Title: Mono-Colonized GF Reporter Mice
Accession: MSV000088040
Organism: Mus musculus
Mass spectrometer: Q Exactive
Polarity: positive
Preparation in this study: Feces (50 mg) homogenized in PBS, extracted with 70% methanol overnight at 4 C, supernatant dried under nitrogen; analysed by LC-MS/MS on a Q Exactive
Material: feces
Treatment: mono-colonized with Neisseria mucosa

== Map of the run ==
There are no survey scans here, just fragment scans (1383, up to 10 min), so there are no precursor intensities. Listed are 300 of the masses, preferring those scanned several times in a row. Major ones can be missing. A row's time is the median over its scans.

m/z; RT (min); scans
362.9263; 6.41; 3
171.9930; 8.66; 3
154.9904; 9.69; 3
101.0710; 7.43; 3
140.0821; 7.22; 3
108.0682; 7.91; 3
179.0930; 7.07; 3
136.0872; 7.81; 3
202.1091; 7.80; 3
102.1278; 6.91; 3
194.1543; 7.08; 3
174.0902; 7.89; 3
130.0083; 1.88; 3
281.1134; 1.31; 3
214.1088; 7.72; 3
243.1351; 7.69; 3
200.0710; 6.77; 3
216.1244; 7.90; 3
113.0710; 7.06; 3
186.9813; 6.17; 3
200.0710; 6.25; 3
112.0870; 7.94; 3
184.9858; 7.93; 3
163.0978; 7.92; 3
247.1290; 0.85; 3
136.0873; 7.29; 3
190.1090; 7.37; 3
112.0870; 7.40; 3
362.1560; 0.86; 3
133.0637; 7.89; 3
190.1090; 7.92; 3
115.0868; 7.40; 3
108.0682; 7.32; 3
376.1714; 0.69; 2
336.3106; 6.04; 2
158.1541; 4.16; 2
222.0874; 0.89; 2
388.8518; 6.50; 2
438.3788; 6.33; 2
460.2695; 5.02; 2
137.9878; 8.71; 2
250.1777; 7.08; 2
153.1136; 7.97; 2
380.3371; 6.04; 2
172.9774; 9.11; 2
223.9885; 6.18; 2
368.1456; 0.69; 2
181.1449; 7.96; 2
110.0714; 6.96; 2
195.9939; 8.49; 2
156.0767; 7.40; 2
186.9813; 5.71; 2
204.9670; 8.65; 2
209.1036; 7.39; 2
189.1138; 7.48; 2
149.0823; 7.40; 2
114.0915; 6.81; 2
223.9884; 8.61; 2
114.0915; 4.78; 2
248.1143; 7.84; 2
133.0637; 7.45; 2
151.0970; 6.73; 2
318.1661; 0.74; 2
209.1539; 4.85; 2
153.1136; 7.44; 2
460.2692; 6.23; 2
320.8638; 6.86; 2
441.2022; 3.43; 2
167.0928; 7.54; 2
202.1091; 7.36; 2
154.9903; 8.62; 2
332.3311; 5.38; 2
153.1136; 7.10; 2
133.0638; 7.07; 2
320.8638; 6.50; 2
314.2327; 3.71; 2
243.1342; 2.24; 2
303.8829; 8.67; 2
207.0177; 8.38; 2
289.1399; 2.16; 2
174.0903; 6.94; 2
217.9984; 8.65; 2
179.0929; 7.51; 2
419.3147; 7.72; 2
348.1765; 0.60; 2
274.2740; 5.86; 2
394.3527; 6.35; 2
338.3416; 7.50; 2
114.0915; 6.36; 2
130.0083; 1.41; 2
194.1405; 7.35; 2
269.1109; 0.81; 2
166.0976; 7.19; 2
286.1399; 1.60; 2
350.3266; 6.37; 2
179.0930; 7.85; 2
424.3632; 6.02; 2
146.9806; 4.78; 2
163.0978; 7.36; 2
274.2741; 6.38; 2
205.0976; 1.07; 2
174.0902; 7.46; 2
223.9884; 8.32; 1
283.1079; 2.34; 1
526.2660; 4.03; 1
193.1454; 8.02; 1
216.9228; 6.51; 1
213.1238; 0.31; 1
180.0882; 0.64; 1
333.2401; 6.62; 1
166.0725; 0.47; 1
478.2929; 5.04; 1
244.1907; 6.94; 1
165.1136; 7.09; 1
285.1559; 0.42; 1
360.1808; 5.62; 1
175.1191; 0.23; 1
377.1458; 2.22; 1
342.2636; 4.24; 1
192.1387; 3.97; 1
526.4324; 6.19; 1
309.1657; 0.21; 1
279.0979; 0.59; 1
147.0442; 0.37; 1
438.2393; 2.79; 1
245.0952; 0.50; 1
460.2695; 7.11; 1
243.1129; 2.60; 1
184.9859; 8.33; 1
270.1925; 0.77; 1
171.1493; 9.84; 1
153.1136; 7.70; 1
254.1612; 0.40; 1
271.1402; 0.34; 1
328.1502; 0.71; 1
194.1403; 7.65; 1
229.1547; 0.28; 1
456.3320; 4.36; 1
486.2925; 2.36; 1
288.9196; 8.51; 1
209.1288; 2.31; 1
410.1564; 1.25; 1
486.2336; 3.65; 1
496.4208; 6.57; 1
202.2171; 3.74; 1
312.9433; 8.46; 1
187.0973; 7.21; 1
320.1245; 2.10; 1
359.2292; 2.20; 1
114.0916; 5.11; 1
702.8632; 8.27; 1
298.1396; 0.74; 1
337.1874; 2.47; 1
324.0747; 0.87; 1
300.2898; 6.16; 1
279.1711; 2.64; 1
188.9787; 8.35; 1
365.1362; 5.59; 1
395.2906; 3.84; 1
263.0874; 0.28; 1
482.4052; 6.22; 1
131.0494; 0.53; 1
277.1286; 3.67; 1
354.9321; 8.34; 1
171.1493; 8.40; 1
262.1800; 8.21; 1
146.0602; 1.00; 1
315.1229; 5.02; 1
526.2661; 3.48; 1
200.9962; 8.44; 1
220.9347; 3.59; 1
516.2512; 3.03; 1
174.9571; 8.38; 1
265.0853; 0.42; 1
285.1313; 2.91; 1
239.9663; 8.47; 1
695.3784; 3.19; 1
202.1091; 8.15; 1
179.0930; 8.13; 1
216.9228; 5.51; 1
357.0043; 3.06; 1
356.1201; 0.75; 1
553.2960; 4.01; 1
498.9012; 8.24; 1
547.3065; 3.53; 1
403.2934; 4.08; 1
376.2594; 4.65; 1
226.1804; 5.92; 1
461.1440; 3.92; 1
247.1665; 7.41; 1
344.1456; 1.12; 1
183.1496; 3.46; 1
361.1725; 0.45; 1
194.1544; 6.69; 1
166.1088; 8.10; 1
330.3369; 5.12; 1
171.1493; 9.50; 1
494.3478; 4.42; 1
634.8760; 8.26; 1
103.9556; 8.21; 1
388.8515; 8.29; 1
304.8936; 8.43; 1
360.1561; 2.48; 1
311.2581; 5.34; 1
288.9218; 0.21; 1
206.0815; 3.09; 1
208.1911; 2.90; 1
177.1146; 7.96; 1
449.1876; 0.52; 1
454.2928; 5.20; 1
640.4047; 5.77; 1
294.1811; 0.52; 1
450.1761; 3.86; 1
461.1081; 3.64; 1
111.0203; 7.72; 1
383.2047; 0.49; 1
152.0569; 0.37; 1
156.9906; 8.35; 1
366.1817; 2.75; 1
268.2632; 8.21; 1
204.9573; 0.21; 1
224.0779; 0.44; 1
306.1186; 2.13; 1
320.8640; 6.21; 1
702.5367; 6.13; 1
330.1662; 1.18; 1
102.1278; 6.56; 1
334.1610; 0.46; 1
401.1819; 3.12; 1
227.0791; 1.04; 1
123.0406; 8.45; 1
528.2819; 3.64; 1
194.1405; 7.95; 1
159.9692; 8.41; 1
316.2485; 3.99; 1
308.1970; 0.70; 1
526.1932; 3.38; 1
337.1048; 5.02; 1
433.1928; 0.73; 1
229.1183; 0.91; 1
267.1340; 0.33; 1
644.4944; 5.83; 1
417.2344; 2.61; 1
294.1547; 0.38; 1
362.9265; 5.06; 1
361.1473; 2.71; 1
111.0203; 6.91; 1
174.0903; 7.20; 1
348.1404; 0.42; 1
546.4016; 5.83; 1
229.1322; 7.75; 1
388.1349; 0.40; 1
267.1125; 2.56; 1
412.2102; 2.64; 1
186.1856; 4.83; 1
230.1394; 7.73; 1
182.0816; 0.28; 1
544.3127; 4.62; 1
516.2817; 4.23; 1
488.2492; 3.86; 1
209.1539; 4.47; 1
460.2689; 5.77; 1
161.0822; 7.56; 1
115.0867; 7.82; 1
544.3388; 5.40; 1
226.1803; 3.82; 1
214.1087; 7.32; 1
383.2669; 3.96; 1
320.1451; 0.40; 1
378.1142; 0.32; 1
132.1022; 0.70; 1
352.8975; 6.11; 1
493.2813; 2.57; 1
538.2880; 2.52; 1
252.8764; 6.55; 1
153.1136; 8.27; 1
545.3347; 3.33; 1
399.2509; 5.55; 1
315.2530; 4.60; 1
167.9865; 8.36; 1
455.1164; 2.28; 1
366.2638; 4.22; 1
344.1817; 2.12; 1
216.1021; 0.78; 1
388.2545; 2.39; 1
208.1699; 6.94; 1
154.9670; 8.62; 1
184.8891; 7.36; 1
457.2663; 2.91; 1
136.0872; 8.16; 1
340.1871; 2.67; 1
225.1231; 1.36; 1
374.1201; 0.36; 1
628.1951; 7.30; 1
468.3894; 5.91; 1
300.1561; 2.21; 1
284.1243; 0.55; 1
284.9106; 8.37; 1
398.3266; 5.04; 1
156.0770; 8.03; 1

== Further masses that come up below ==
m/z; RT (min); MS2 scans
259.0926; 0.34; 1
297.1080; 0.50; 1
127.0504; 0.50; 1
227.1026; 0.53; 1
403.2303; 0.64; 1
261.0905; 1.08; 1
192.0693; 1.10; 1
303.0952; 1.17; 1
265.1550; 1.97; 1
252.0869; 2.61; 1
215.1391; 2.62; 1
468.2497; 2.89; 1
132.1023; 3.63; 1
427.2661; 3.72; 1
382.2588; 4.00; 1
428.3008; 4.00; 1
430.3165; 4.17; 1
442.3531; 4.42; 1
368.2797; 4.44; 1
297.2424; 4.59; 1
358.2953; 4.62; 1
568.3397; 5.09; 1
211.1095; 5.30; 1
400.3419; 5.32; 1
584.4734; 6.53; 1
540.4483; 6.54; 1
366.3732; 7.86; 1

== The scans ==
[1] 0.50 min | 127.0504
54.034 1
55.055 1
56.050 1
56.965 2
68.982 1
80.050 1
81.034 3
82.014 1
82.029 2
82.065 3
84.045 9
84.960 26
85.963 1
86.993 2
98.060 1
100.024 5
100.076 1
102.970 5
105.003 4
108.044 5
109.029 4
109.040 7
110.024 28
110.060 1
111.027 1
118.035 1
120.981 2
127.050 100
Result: [M+H]+ of C5H6N2O2, probably Thymine, Cc1cnc(O)nc1O.

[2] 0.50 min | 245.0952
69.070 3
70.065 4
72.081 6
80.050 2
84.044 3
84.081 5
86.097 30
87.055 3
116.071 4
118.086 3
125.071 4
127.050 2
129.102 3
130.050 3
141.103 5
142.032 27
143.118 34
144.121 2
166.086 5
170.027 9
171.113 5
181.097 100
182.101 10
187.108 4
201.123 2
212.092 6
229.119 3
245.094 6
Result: Tentatively Cyclo(L-Pro-OMet), C[S+]([O-])CCC1NC(=O)C2CCCN2C1=O or a related isomer (C10H16N2O3S, [M+H]+). (p = 0.60).
Peaks:
- 245.094 C10H17N2O3S+ precursor
- 181.097 C9H13N2O2+ loss of CH4OS
- 171.113 C8H15N2O2+ loss of C2H2OS
- 170.027 C7H8NO2S+ loss of C3H9NO
- 166.086 C9H12NO2+ loss of CH5NOS
- 143.118 C7H15N2O+
- 142.032 C6H8NOS+
- 141.103 C7H13N2O+
- 86.097 C5H12N+
- 84.081 C5H10N+
- 72.081 C4H10N+
- 70.065 C4H8N+

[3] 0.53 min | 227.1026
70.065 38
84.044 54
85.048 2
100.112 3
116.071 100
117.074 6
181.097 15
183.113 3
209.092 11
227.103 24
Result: Putatively PyroGlu-Pro (C10H14N2O4, [M+H]+): O=C1CCC(C(=O)N2CCCC2C(=O)O)N1.
Peaks:
- 227.103 C10H15N2O4+ precursor
- 209.092 C10H13N2O3+ loss of H2O
- 183.113 C9H15N2O2+ loss of CO2
- 181.097 C9H13N2O2+ loss of CH2O2
- 116.071 C5H10NO2+
- 84.044 C4H6NO+
- 70.065 C4H8N+ pyrrolinium (proline/pyrrolidine immonium)

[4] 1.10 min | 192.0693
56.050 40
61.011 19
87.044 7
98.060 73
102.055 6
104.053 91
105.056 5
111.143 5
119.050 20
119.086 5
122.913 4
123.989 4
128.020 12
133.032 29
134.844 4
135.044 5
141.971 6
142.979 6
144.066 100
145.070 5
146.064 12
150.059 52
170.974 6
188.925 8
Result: C7H13NO3S, seen as [M+H]+. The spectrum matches N-acetyl-dl-methionine, O=C(C)NC(CCSC)C(=O)O (MSI level 2). The isomer CCCC(=O)NC(CS)C(=O)O fits about as well.
Peaks:
- 150.059 C5H12NO2S+ loss of C2H2O
- 146.064 C6H12NOS+ loss of CH2O2
- 144.066 C6H10NO3+ loss of CH4S
- 133.032 C5H9O2S+ loss of C2H5NO
- 104.053 C4H10NS+ loss of C3H4O3
- 102.055 C4H8NO2+ loss of C3H6OS
- 98.060 C5H8NO+ loss of C2H6O2S
- 61.011 C2H5S+
- 56.050 C3H6N+

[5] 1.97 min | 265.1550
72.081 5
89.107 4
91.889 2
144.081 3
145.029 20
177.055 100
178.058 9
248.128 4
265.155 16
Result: [M+H]+, C14H20N2O3, COc1cc(C=CC(=O)NCCCCN)ccc1O, Feruloylputrescine [level 2].
Peaks:
- 265.155 C14H21N2O3+ precursor
- 248.128 C14H18NO3+ loss of NH3
- 177.055 C10H9O3+ feruloyl acylium
- 145.029 C9H5O2+
- 89.107 C4H13N2+
- 72.081 C4H10N+

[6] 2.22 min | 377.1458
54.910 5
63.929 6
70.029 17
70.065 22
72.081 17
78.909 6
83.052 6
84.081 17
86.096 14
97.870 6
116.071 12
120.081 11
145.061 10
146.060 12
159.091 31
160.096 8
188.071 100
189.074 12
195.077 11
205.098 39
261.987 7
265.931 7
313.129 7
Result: Tentatively NC(CC(=O)O)C(=O)NCC(=O)NC(Cc1c[nH]c2ccccc12)C(=O)O or a related isomer (C17H20N4O6, [M+H]+). (p = 0.52).
Candidates for C17H20N4O6 [M+H]+, with the chance of each:
- 0.38 NC(CC(=O)O)C(=O)NCC(=O)NC(Cc1c[nH]c2ccccc12)C(=O)O
- 0.11 NCC(=O)NC(CC(=O)O)C(=O)NC(Cc1c[nH]c2ccccc12)C(=O)O
- 0.51 none of these
Peaks:
- 313.129 C16H17N4O3+ loss of CH2O2 + H2O
- 205.098 C11H13N2O2+
- 195.077 C9H11N2O3+
- 188.071 C11H10NO2+
- 159.091 C10H11N2+
- 146.060 C9H8NO+
- 145.061 C5H9N2O3+
- 120.081 C8H10N+
- 116.071 C5H10NO2+
- 86.096 C5H12N+
- 84.081 C5H10N+
- 72.081 C4H10N+
- 70.065 C4H8N+
- 70.029 C3H4NO+

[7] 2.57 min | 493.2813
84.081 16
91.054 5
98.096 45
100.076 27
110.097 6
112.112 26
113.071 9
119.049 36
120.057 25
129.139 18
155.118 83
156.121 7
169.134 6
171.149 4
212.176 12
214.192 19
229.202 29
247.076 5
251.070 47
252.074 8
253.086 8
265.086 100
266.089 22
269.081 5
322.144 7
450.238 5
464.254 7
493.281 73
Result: Tentatively O=C1C2c3cc(ccc3OC2c2ccc(O)cc2)C2CC(O)=NCCCN1CCCCNCCCN2 or a related isomer (C28H36N4O4, [M+H]+). (p = 0.51).
Candidates for C28H36N4O4 [M+H]+, with the chance of each:
- 0.35 O=C1C2c3cc(ccc3OC2c2ccc(O)cc2)C2CC(O)=NCCCN1CCCCNCCCN2
- 0.12 O=C1CC2NCCCNCCCCN(CCCN1)C(=O)C=Cc1ccc(O)c(c1)Oc1ccc2cc1
- 0.11 O=C1CC2NCCCNCCCCN(CCCN1)C(=O)C1c3c(cccc32)OC1c1ccc(O)cc1
- 0.06 O=C1CC2NCCCCNCCCN(CCCN1)C(=O)C1c3cc2ccc3OC1c1ccc(O)cc1
- 0.36 none of these
Peaks:
- 493.281 C28H37N4O4+ precursor
- 464.254 C27H34N3O4+ loss of CH3N
- 450.238 C26H32N3O4+ loss of C2H5N
- 322.144 C20H20NO3+
- 269.081 C16H13O4+
- 265.086 C17H13O3+
- 253.086 C16H13O3+
- 251.070 C16H11O3+
- 247.076 C17H11O2+
- 229.202 C11H25N4O+
- 214.192 C11H24N3O+
- 212.176 C11H22N3O+
- 171.149 C9H19N2O+
- 169.134 C9H17N2O+
- 155.118 C8H15N2O+
- 129.139 C7H17N2+
- 120.057 C8H8O+•
- 119.049 C8H7O+
- 113.071 C5H9N2O+
- 112.112 C7H14N+
- 110.097 C7H12N+
- 100.076 C5H10NO+
- 98.096 C6H12N+
- 91.054 C7H7+
- 84.081 C5H10N+

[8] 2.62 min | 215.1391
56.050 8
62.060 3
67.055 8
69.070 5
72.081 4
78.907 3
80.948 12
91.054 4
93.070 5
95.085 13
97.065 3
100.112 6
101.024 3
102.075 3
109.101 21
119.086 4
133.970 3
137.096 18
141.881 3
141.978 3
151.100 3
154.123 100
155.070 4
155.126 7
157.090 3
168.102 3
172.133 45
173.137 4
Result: [M+H]+ of C10H18N2O3, probably Dethiobiotin, CC1NC(=O)NC1CCCCCC(=O)O. (p = 0.76).
Candidates for C10H18N2O3 [M+H]+, with the chance of each:
- 0.76 Dethiobiotin, CC1NC(=O)NC1CCCCCC(=O)O
- 0.24 none of these
Peaks:
- 172.133 C9H18NO2+ loss of HNCO
- 154.123 C9H16NO+ loss of CH3NO2
- 137.096 C9H13O+ loss of CH6N2O2
- 109.101 C8H13+
- 100.112 C6H14N+
- 95.085 C7H11+
- 93.070 C7H9+
- 91.054 C7H7+
- 72.081 C4H10N+
- 69.070 C5H9+
- 67.055 C5H7+
- 56.050 C3H6N+

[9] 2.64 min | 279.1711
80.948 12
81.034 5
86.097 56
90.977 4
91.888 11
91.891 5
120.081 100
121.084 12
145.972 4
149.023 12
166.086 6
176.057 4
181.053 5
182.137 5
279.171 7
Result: Tentatively H-Phe-Leu-OH, CC(C)CC(NC(=O)C(N)Cc1ccccc1)C(=O)O or a related isomer (C15H22N2O3, [M+H]+). (p = 0.53).
Peaks:
- 279.171 C15H23N2O3+ precursor
- 166.086 C9H12NO2+
- 149.023 C8H5O3+
- 120.081 C8H10N+
- 86.097 C5H12N+
- 81.034 C5H5O+

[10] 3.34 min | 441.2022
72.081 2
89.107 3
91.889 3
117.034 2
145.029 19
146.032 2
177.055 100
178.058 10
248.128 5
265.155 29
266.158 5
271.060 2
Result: Putatively Diferuloyl putrescine (C24H28N2O6, [M+H]+): COc1cc(C=CC(=O)NCCCCNC(=O)C=Cc2ccc(O)c(OC)c2)ccc1O.
Peaks:
- 265.155 C14H21N2O3+
- 248.128 C14H18NO3+
- 177.055 C10H9O3+ feruloyl acylium
- 145.029 C9H5O2+
- 117.034 C8H5O+

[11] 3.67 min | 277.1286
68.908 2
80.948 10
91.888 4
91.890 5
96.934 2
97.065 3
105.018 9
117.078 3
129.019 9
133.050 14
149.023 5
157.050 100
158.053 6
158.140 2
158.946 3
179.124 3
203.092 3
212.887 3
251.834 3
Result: Best structure, with high confidence: Triethyl citrate, CCOC(=O)CC(O)(CC(=O)OCC)C(=O)OCC (C12H20O7, [M+H]+). (p = 0.90).
Candidates for C12H20O7 [M+H]+, with the chance of each:
- 0.90 Triethyl citrate, CCOC(=O)CC(O)(CC(=O)OCC)C(=O)OCC
- 0.10 none of these
Peaks:
- 157.050 C7H9O4+
- 149.023 C8H5O3+
- 133.050 C5H9O4+
- 129.019 C5H5O4+
- 105.018 C3H5O4+

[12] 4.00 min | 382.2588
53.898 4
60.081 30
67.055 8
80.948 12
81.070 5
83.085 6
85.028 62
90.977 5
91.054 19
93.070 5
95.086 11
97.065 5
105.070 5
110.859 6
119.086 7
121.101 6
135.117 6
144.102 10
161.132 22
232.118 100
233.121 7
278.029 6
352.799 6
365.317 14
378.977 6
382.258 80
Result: acylcarnitine; CAR 14:3;O; C21H35NO5; [M+H]+.
Peaks:
- 382.258 C21H36NO5+ precursor
- 232.118 C10H18NO5+
- 161.132 C12H17+
- 144.102 C7H14NO2+
- 135.117 C10H15+
- 121.101 C9H13+
- 119.086 C9H11+
- 105.070 C8H9+
- 97.065 C6H9O+
- 95.086 C7H11+
- 93.070 C7H9+
- 91.054 C7H7+
- 85.028 C4H5O2+
- 83.085 C6H11+
- 81.070 C6H9+
- 67.055 C5H7+
- 60.081 C3H10N+

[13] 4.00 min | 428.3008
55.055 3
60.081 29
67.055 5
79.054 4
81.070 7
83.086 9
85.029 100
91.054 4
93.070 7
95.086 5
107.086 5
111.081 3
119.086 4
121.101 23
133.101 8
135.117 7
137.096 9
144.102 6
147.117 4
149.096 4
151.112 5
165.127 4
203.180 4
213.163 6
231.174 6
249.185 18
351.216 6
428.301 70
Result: Level 3: CAR 16:2;O2 | C23H41NO6 | [M+H]+.
Peaks:
- 428.301 C23H42NO6+ precursor
- 351.216 C20H31O5+
- 249.185 C16H25O2+
- 231.174 C16H23O+
- 213.163 C16H21+
- 151.112 C10H15O+
- 149.096 C10H13O+
- 147.117 C11H15+
- 144.102 C7H14NO2+
- 137.096 C9H13O+
- 135.117 C10H15+
- 133.101 C10H13+
- 121.101 C9H13+
- 119.086 C9H11+
- 107.086 C8H11+
- 95.086 C7H11+
- 93.070 C7H9+
- 85.029 C4H5O2+
- 83.086 C6H11+
- 81.070 C6H9+
- 79.054 C6H7+
- 67.055 C5H7+
- 60.081 C3H10N+

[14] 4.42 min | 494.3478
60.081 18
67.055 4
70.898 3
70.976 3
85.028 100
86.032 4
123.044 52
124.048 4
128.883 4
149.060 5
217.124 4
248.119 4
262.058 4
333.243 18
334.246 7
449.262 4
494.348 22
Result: acylcarnitine; CAR 21:4;O2; C28H47NO6; [M+H]+. The places of the oxygens and of any double bond are not determined.
Peaks:
- 494.348 C28H48NO6+ precursor
- 333.243 C21H33O3+
- 149.060 C9H9O2+
- 123.044 C7H7O2+
- 85.028 C4H5O2+
- 60.081 C3H10N+

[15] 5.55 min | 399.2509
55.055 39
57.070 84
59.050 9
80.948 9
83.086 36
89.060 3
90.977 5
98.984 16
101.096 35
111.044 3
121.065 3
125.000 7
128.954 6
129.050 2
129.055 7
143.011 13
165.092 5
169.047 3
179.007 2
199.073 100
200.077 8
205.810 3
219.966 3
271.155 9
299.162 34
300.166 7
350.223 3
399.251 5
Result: Best structure, with high confidence: Tri(butoxyethyl)phosphate, CCCCOCCOP(=O)(OCCOCCCC)OCCOCCCC (C18H39O7P, [M+H]+). (p = 0.95).
Candidates for C18H39O7P [M+H]+, with the chance of each:
- 0.95 Tri(butoxyethyl)phosphate, CCCCOCCOP(=O)(OCCOCCCC)OCCOCCCC
- 0.05 none of these
Peaks:
- 399.251 C18H40O7P+ precursor
- 299.162 C12H28O6P+
- 199.073 C6H16O5P+
- 165.092 C10H13O2+
- 143.011 C2H8O5P+
- 129.055 C6H9O3+
- 125.000 C2H6O4P+
- 101.096 C6H13O+
- 98.984 H4O4P+
- 83.086 C6H11+
- 59.050 C3H7O+
- 57.070 C4H9+
- 55.055 C4H7+

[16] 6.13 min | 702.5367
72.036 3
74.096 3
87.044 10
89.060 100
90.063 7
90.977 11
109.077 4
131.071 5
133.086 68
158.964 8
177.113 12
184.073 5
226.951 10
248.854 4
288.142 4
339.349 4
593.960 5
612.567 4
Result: Tentatively CCCCCCCCCCCCCOCCOCCOCCOCCOCCOCCOCCOCCOCCOCCOCCO or a related isomer (C35H72O12, [M+NH4]+). (p = 0.59).
Peaks:
- 177.113 C8H17O4+
- 133.086 C6H13O3+
- 131.071 C6H11O3+
- 89.060 C4H9O2+
- 87.044 C4H7O2+

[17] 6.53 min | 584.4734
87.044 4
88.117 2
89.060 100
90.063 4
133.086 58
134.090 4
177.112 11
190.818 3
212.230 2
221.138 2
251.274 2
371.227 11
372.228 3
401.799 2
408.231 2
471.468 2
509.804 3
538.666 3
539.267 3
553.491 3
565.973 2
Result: Tentatively CCCCCCCCCCCCCCOCCOCCOCCOCCOCCOCCOCCOCCO or a related isomer (C30H62O9, [M+NH4]+). (p = 0.59).
Peaks:
- 371.227 C16H35O9+
- 177.112 C8H17O4+
- 133.086 C6H13O3+
- 89.060 C4H9O2+

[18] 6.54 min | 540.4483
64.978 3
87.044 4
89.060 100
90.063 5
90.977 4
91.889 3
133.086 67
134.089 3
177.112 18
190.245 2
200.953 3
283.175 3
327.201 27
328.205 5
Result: Tentatively CCCCCCCCCCCCCCOCCOCCOCCOCCOCCOCCOCCO or a related isomer (C28H58O8, [M+NH4]+). (p = 0.59).
Peaks:
- 327.201 C14H31O8+

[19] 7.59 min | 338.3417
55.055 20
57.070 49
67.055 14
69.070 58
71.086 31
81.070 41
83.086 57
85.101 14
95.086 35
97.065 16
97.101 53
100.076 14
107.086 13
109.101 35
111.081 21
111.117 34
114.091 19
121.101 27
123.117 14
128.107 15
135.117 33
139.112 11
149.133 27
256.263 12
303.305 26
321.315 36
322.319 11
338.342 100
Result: Lipid FA 22:1 amide (C22H43NO, [M+H]+), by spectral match. The chain is known only by its carbons and double bonds.
Peaks:
- 338.342 C22H44NO+ precursor
- 321.315 C22H41O+ loss of NH3
- 303.305 C22H39+ loss of H2O + NH3
- 149.133 C11H17+
- 139.112 C9H15O+
- 135.117 C10H15+
- 128.107 C7H14NO+
- 123.117 C9H15+
- 121.101 C9H13+
- 114.091 C6H12NO+
- 111.117 C8H15+
- 111.081 C7H11O+
- 109.101 C8H13+
- 107.086 C8H11+
- 100.076 C5H10NO+
- 97.101 C7H13+
- 97.065 C6H9O+
- 95.086 C7H11+
- 85.101 C6H13+
- 83.086 C6H11+
- 81.070 C6H9+
- 71.086 C5H11+
- 69.070 C5H9+
- 67.055 C5H7+
- 57.070 C4H9+
- 55.055 C4H7+

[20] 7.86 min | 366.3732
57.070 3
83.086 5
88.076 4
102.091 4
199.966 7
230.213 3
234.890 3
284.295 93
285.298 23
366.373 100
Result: Likely N-cyclohexyloctadecanamide, CCCCCCCCCCCCCCCCCC(=O)NC1CCCCC1 or a close isomer (C24H47NO, [M+H]+). (p = 0.78).
Peaks:
- 366.373 C24H48NO+ precursor
- 284.295 C18H38NO+ loss of C6H10
- 102.091 C5H12NO+
- 88.076 C4H10NO+
- 83.086 C6H11+

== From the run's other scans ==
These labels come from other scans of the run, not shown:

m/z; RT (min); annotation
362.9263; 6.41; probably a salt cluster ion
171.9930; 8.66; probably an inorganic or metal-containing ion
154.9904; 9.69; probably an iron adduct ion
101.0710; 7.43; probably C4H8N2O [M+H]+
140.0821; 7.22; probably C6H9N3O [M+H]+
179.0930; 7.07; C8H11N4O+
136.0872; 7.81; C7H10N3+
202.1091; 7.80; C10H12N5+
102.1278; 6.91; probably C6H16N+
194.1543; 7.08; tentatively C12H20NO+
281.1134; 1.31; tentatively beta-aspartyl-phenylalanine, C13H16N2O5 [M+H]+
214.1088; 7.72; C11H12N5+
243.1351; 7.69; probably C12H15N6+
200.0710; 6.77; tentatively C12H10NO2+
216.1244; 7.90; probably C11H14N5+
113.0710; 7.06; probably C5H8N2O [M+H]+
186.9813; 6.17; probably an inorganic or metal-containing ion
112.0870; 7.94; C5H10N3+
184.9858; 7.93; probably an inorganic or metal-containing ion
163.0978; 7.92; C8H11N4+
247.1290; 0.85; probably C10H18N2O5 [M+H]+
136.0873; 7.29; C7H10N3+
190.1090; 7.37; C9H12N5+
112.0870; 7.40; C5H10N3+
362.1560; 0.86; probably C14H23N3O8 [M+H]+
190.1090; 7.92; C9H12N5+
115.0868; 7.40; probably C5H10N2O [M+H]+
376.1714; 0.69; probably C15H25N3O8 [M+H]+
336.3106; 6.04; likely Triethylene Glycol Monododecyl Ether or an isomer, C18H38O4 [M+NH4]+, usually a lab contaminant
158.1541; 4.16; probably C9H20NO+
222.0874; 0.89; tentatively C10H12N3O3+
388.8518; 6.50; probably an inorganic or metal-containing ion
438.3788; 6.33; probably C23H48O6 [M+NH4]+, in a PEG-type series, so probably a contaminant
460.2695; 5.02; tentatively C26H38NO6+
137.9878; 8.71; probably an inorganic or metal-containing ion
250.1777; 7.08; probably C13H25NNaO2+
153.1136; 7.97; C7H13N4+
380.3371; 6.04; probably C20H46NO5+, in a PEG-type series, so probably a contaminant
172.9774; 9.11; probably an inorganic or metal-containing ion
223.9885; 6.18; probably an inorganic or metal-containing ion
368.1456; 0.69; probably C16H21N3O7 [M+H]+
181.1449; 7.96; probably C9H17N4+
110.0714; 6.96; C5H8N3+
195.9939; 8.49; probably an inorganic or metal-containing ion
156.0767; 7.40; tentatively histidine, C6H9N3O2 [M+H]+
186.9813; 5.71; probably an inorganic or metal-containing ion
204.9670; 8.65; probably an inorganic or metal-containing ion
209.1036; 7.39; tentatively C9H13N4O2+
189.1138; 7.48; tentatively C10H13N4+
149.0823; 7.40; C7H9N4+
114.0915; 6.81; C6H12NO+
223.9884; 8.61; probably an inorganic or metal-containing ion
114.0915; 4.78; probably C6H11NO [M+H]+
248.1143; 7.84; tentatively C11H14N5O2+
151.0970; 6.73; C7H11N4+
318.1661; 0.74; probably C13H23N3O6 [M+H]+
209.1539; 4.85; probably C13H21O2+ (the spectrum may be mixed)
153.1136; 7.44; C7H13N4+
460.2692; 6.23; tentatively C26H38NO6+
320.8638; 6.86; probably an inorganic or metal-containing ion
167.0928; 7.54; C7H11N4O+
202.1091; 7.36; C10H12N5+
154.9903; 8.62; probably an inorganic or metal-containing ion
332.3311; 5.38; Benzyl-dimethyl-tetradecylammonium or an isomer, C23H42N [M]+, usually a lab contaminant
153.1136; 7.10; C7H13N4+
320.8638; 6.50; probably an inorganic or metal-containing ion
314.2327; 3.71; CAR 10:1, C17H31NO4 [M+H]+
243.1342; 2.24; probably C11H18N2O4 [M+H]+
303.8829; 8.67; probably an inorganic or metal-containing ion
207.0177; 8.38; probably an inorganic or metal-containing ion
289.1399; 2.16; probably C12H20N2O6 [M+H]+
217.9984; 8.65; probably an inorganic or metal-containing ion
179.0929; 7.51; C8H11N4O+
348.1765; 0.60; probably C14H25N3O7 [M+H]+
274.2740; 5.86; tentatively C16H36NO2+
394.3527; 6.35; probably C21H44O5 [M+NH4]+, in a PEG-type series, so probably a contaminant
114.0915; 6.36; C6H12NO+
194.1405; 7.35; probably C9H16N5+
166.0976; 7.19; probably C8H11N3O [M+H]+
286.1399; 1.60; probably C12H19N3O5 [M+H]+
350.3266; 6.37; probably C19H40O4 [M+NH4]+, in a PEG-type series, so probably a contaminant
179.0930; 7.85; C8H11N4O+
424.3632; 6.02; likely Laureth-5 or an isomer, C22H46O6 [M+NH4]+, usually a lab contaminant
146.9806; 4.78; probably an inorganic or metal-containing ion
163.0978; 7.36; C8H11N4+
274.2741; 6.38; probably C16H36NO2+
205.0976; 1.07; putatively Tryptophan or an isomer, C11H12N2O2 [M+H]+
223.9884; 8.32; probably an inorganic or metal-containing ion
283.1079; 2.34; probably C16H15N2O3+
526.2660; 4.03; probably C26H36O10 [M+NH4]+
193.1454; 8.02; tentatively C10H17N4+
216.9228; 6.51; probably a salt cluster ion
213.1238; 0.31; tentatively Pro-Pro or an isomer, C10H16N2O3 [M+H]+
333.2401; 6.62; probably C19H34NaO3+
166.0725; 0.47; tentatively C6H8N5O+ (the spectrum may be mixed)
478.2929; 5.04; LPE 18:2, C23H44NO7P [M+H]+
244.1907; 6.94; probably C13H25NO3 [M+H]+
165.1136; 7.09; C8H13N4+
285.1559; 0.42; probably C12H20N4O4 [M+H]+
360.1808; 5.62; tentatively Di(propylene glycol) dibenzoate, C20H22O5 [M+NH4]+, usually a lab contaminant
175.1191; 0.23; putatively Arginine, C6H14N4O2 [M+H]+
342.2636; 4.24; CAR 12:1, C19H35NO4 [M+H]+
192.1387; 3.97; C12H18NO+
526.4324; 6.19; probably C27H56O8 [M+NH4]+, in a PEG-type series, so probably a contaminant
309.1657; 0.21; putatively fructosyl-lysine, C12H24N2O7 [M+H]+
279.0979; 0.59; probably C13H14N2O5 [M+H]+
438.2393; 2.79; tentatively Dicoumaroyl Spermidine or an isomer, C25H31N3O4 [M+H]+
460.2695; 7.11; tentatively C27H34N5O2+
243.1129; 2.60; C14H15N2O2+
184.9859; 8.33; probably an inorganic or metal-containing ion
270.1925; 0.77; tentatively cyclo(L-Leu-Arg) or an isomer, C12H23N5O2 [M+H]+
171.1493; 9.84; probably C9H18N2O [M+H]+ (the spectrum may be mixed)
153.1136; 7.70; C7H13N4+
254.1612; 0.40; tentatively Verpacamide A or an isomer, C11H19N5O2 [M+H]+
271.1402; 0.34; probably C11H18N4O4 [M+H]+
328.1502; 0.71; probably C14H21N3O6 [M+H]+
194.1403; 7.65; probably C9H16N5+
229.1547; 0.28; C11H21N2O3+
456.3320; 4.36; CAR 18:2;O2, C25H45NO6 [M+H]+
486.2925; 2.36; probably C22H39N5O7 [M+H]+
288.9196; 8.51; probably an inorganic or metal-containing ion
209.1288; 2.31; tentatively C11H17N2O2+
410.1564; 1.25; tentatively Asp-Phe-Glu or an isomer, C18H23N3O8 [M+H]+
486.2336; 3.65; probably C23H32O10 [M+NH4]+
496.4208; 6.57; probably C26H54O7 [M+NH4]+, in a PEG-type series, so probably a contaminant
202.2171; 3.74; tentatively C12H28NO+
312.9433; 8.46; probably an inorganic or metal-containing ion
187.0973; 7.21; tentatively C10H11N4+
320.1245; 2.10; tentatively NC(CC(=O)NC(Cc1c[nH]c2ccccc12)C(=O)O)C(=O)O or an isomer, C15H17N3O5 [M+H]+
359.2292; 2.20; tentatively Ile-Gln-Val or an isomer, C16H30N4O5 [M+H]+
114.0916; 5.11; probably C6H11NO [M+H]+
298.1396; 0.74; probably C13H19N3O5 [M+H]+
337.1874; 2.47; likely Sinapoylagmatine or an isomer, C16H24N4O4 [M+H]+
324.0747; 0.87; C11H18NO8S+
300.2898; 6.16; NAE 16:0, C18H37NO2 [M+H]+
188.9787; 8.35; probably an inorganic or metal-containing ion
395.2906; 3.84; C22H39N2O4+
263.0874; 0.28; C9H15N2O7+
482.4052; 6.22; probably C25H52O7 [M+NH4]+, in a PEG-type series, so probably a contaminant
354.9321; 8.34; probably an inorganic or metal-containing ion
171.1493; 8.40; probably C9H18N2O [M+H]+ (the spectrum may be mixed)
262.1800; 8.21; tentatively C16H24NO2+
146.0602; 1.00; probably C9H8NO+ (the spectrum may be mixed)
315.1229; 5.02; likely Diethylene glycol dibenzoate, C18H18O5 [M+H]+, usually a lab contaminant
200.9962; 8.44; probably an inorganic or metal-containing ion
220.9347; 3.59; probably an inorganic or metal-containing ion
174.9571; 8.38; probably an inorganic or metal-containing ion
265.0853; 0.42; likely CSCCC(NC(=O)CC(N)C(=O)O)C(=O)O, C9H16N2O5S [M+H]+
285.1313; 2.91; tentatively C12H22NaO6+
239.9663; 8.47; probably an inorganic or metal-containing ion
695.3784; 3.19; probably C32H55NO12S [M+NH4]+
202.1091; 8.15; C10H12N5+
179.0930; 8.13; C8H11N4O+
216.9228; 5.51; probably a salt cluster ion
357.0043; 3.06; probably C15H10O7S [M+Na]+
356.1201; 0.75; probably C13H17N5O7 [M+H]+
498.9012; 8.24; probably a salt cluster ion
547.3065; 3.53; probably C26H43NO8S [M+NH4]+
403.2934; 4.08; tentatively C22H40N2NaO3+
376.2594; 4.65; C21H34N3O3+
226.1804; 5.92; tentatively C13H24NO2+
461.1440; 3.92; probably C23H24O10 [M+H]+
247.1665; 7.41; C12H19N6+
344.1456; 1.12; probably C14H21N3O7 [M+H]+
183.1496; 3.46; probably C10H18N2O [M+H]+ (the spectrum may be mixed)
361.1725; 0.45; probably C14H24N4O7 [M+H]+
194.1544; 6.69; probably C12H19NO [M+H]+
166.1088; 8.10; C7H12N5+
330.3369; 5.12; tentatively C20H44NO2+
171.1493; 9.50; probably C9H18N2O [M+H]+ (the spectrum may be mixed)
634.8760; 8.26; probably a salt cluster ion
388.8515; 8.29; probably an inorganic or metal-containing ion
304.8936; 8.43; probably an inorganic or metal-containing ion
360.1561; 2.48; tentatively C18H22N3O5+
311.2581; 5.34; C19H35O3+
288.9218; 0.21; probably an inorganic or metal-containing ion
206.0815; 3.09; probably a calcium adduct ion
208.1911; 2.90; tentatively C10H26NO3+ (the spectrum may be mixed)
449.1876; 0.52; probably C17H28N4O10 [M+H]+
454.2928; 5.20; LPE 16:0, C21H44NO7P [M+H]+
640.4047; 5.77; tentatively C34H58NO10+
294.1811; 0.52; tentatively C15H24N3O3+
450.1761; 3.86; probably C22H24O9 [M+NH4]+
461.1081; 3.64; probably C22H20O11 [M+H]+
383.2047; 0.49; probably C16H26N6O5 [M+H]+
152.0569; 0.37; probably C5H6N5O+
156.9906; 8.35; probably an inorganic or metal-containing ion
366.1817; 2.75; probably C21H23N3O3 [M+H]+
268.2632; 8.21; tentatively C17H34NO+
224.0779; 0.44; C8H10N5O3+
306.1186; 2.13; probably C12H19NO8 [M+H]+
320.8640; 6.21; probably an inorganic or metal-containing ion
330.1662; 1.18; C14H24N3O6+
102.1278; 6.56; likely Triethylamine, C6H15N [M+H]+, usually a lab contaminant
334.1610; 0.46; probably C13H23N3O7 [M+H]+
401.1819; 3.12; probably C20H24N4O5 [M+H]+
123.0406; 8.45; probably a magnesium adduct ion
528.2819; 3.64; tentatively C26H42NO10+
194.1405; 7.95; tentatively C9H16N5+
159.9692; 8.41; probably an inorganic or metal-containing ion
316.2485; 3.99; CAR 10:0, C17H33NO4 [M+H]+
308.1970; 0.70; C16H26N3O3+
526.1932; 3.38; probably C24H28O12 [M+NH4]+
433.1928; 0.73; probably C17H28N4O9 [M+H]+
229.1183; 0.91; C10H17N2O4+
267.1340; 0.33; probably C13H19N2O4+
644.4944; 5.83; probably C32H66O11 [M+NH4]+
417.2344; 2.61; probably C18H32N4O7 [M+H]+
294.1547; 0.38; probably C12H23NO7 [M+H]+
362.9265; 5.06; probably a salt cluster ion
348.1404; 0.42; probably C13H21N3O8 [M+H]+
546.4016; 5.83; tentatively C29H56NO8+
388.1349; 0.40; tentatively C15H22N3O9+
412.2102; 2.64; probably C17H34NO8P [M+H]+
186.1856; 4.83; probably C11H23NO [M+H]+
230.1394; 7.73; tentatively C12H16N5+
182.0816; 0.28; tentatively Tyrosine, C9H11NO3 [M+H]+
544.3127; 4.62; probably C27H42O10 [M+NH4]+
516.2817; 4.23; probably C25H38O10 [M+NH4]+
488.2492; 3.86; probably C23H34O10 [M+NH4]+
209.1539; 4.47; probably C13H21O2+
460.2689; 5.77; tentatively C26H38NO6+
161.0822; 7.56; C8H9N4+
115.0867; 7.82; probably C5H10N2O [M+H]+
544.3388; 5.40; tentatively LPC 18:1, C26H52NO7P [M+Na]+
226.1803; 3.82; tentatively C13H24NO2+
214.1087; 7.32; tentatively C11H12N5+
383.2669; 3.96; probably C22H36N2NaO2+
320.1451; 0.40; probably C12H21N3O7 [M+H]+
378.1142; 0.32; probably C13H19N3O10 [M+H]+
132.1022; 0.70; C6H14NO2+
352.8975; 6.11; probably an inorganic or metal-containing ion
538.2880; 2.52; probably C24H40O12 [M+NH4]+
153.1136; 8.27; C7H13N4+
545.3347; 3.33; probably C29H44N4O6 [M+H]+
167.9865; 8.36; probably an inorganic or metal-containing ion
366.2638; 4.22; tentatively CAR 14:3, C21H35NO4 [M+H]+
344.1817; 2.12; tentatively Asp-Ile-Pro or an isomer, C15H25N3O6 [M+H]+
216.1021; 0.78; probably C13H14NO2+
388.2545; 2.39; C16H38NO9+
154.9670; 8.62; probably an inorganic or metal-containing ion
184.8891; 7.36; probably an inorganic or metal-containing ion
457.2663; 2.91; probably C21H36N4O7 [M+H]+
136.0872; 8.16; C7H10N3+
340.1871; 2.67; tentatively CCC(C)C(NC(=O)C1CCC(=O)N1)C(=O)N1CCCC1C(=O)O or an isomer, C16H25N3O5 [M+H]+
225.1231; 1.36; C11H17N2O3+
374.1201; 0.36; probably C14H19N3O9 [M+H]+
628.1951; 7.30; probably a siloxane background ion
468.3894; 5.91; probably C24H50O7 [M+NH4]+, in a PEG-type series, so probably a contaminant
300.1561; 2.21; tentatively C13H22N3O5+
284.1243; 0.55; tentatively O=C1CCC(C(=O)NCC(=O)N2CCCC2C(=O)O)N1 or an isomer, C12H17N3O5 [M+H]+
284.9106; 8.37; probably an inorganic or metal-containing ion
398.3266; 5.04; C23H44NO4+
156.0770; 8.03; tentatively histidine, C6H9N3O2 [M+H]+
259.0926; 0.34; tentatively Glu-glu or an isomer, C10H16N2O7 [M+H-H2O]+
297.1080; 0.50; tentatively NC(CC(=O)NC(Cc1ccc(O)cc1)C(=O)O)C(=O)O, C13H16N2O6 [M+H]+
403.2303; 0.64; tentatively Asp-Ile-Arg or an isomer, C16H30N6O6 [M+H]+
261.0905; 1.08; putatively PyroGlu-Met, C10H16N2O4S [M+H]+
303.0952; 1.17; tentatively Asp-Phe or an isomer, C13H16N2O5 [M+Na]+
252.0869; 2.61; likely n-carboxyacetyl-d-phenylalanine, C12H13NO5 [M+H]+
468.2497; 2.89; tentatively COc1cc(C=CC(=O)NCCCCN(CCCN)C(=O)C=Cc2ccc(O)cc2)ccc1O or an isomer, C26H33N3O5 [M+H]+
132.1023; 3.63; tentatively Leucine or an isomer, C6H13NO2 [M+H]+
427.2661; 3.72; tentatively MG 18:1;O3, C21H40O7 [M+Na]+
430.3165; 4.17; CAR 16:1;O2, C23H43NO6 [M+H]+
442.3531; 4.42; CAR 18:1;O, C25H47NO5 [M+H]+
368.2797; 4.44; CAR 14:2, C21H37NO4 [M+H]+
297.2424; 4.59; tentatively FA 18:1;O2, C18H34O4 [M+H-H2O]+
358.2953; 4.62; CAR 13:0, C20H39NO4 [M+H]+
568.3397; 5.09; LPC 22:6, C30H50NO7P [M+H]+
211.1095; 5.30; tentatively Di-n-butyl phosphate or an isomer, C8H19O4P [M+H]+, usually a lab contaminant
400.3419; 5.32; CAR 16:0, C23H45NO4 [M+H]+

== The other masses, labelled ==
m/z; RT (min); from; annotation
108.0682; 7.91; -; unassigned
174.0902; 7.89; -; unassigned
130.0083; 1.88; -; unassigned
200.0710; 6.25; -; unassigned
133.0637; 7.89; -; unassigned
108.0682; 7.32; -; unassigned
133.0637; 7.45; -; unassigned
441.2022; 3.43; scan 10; putatively Diferuloyl putrescine, C24H28N2O6 [M+H]+
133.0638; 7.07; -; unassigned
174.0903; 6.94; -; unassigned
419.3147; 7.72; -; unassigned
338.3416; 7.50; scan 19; putatively FA 22:1 amide, C22H43NO [M+H]+, usually a lab contaminant
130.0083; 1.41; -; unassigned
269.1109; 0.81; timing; probably [M+Na]+ of the molecule that gives 247.1290 (C10H18N2O5)
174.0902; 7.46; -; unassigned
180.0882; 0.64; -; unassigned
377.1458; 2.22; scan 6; tentatively NC(CC(=O)O)C(=O)NCC(=O)NC(Cc1c[nH]c2ccccc12)C(=O)O or an isomer, C17H20N4O6 [M+H]+
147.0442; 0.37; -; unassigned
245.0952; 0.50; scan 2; tentatively Cyclo(L-Pro-OMet) or an isomer, C10H16N2O3S [M+H]+
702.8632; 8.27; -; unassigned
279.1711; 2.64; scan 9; tentatively H-Phe-Leu-OH or an isomer, C15H22N2O3 [M+H]+
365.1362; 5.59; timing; probably [M+Na]+ of the molecule that gives 360.1808 (tentatively Di(propylene glycol) dibenzoate), usually a lab contaminant
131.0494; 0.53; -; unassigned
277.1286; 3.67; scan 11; Triethyl citrate, C12H20O7 [M+H]+, usually a lab contaminant
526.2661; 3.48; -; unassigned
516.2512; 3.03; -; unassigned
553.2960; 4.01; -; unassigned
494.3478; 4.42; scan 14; CAR 21:4;O2, C28H47NO6 [M+H]+
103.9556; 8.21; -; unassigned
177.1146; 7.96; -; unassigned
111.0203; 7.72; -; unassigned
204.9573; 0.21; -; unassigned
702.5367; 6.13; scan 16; tentatively CCCCCCCCCCCCCOCCOCCOCCOCCOCCOCCOCCOCCOCCOCCOCCO or an isomer, C35H72O12 [M+NH4]+, usually a lab contaminant
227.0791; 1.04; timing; probably [M+Na]+ of the molecule that gives 205.0976 (putatively Tryptophan or an isomer)
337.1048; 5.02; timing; probably [M+Na]+ of the molecule that gives 315.1229 (likely Diethylene glycol dibenzoate), usually a lab contaminant
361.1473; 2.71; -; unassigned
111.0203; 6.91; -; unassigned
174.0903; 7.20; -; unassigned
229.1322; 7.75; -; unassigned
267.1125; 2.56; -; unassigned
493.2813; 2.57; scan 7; tentatively O=C1C2c3cc(ccc3OC2c2ccc(O)cc2)C2CC(O)=NCCCN1CCCCNCCCN2 or an isomer, C28H36N4O4 [M+H]+
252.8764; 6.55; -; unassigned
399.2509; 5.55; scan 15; Tri(butoxyethyl)phosphate, C18H39O7P [M+H]+, usually a lab contaminant
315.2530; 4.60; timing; probably [M+H]+ of the molecule that gives 297.2424 (tentatively FA 18:1;O2)
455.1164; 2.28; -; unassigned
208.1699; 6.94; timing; probably [M+H-2H2O]+ of the molecule that gives 244.1907 (C13H25NO3)
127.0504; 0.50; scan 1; likely Thymine, C5H6N2O2 [M+H]+
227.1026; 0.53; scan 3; putatively PyroGlu-Pro, C10H14N2O4 [M+H]+
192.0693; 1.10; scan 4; putatively N-acetyl-dl-methionine or an isomer, C7H13NO3S [M+H]+
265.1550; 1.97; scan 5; putatively Feruloylputrescine, C14H20N2O3 [M+H]+
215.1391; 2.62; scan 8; likely Dethiobiotin, C10H18N2O3 [M+H]+
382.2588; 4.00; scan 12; CAR 14:3;O, C21H35NO5 [M+H]+
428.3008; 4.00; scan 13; CAR 16:2;O2, C23H41NO6 [M+H]+
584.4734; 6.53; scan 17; tentatively CCCCCCCCCCCCCCOCCOCCOCCOCCOCCOCCOCCOCCO or an isomer, C30H62O9 [M+NH4]+, usually a lab contaminant
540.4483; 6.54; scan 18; tentatively CCCCCCCCCCCCCCOCCOCCOCCOCCOCCOCCOCCO or an isomer, C28H58O8 [M+NH4]+, usually a lab contaminant
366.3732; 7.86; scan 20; likely N-cyclohexyloctadecanamide or an isomer, C24H47NO [M+H]+, usually a lab contaminant

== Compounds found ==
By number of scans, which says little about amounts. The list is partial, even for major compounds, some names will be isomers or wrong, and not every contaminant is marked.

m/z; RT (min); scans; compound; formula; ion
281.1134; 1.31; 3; tentatively beta-aspartyl-phenylalanine; C13H16N2O5; [M+H]+
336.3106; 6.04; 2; likely Triethylene Glycol Monododecyl Ether or an isomer, usually a lab contaminant; C18H38O4; [M+NH4]+
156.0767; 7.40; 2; tentatively histidine; C6H9N3O2; [M+H]+
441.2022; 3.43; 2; putatively Diferuloyl putrescine; C24H28N2O6; [M+H]+
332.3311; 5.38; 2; Benzyl-dimethyl-tetradecylammonium or an isomer, usually a lab contaminant; C23H42N; [M]+
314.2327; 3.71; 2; CAR 10:1; C17H31NO4; [M+H]+
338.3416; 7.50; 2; putatively FA 22:1 amide, usually a lab contaminant; C22H43NO; [M+H]+
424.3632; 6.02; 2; likely Laureth-5 or an isomer, usually a lab contaminant; C22H46O6; [M+NH4]+
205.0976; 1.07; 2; putatively Tryptophan or an isomer; C11H12N2O2; [M+H]+
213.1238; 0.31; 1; tentatively Pro-Pro or an isomer; C10H16N2O3; [M+H]+
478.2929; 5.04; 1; LPE 18:2; C23H44NO7P; [M+H]+
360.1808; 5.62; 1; tentatively Di(propylene glycol) dibenzoate, usually a lab contaminant; C20H22O5; [M+NH4]+
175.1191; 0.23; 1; putatively Arginine; C6H14N4O2; [M+H]+
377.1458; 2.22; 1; tentatively NC(CC(=O)O)C(=O)NCC(=O)NC(Cc1c[nH]c2ccccc12)C(=O)O or an isomer; C17H20N4O6; [M+H]+
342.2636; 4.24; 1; CAR 12:1; C19H35NO4; [M+H]+
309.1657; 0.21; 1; putatively fructosyl-lysine; C12H24N2O7; [M+H]+
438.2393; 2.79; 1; tentatively Dicoumaroyl Spermidine or an isomer; C25H31N3O4; [M+H]+
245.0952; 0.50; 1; tentatively Cyclo(L-Pro-OMet) or an isomer; C10H16N2O3S; [M+H]+
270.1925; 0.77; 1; tentatively cyclo(L-Leu-Arg) or an isomer; C12H23N5O2; [M+H]+
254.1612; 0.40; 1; tentatively Verpacamide A or an isomer; C11H19N5O2; [M+H]+
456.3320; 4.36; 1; CAR 18:2;O2; C25H45NO6; [M+H]+
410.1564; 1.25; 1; tentatively Asp-Phe-Glu or an isomer; C18H23N3O8; [M+H]+
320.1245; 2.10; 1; tentatively NC(CC(=O)NC(Cc1c[nH]c2ccccc12)C(=O)O)C(=O)O or an isomer; C15H17N3O5; [M+H]+
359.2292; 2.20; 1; tentatively Ile-Gln-Val or an isomer; C16H30N4O5; [M+H]+
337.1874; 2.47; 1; likely Sinapoylagmatine or an isomer; C16H24N4O4; [M+H]+
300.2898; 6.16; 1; NAE 16:0; C18H37NO2; [M+H]+
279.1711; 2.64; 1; tentatively H-Phe-Leu-OH or an isomer; C15H22N2O3; [M+H]+
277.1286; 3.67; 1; Triethyl citrate, usually a lab contaminant; C12H20O7; [M+H]+
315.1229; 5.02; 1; likely Diethylene glycol dibenzoate, usually a lab contaminant; C18H18O5; [M+H]+
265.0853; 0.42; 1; likely CSCCC(NC(=O)CC(N)C(=O)O)C(=O)O; C9H16N2O5S; [M+H]+
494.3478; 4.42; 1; CAR 21:4;O2; C28H47NO6; [M+H]+
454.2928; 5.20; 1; LPE 16:0; C21H44NO7P; [M+H]+
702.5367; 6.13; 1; tentatively CCCCCCCCCCCCCOCCOCCOCCOCCOCCOCCOCCOCCOCCOCCOCCO or an isomer, usually a lab contaminant; C35H72O12; [M+NH4]+
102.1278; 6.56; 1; likely Triethylamine, usually a lab contaminant; C6H15N; [M+H]+
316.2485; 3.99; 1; CAR 10:0; C17H33NO4; [M+H]+
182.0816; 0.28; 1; tentatively Tyrosine; C9H11NO3; [M+H]+
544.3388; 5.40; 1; tentatively LPC 18:1; C26H52NO7P; [M+Na]+
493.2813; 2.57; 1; tentatively O=C1C2c3cc(ccc3OC2c2ccc(O)cc2)C2CC(O)=NCCCN1CCCCNCCCN2 or an isomer; C28H36N4O4; [M+H]+
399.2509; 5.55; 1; Tri(butoxyethyl)phosphate, usually a lab contaminant; C18H39O7P; [M+H]+
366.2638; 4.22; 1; tentatively CAR 14:3; C21H35NO4; [M+H]+
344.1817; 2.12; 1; tentatively Asp-Ile-Pro or an isomer; C15H25N3O6; [M+H]+
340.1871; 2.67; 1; tentatively CCC(C)C(NC(=O)C1CCC(=O)N1)C(=O)N1CCCC1C(=O)O or an isomer; C16H25N3O5; [M+H]+
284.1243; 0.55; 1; tentatively O=C1CCC(C(=O)NCC(=O)N2CCCC2C(=O)O)N1 or an isomer; C12H17N3O5; [M+H]+
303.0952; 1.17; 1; tentatively Asp-Phe or an isomer; C13H16N2O5; [M+Na]+
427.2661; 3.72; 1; tentatively MG 18:1;O3; C21H40O7; [M+Na]+
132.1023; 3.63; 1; tentatively Leucine or an isomer; C6H13NO2; [M+H]+
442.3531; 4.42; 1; CAR 18:1;O; C25H47NO5; [M+H]+
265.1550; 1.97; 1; putatively Feruloylputrescine; C14H20N2O3; [M+H]+
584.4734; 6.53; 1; tentatively CCCCCCCCCCCCCCOCCOCCOCCOCCOCCOCCOCCOCCO or an isomer, usually a lab contaminant; C30H62O9; [M+NH4]+
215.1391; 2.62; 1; likely Dethiobiotin; C10H18N2O3; [M+H]+
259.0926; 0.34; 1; tentatively Glu-glu or an isomer; C10H16N2O7; [M+H-H2O]+
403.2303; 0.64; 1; tentatively Asp-Ile-Arg or an isomer; C16H30N6O6; [M+H]+
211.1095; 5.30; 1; tentatively Di-n-butyl phosphate or an isomer, usually a lab contaminant; C8H19O4P; [M+H]+
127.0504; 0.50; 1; likely Thymine; C5H6N2O2; [M+H]+
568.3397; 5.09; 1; LPC 22:6; C30H50NO7P; [M+H]+
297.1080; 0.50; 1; tentatively NC(CC(=O)NC(Cc1ccc(O)cc1)C(=O)O)C(=O)O; C13H16N2O6; [M+H]+
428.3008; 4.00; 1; CAR 16:2;O2; C23H41NO6; [M+H]+
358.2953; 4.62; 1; CAR 13:0; C20H39NO4; [M+H]+
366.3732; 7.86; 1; likely N-cyclohexyloctadecanamide or an isomer, usually a lab contaminant; C24H47NO; [M+H]+
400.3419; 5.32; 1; CAR 16:0; C23H45NO4; [M+H]+
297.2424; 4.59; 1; tentatively FA 18:1;O2; C18H34O4; [M+H-H2O]+
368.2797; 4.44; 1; CAR 14:2; C21H37NO4; [M+H]+
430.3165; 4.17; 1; CAR 16:1;O2; C23H43NO6; [M+H]+
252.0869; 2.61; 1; likely n-carboxyacetyl-d-phenylalanine; C12H13NO5; [M+H]+
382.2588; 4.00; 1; CAR 14:3;O; C21H35NO5; [M+H]+
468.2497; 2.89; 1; tentatively COc1cc(C=CC(=O)NCCCCN(CCCN)C(=O)C=Cc2ccc(O)cc2)ccc1O or an isomer; C26H33N3O5; [M+H]+
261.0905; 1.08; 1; putatively PyroGlu-Met; C10H16N2O4S; [M+H]+
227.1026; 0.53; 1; putatively PyroGlu-Pro; C10H14N2O4; [M+H]+
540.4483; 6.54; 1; tentatively CCCCCCCCCCCCCCOCCOCCOCCOCCOCCOCCOCCO or an isomer, usually a lab contaminant; C28H58O8; [M+NH4]+
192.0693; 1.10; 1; putatively N-acetyl-dl-methionine or an isomer; C7H13NO3S; [M+H]+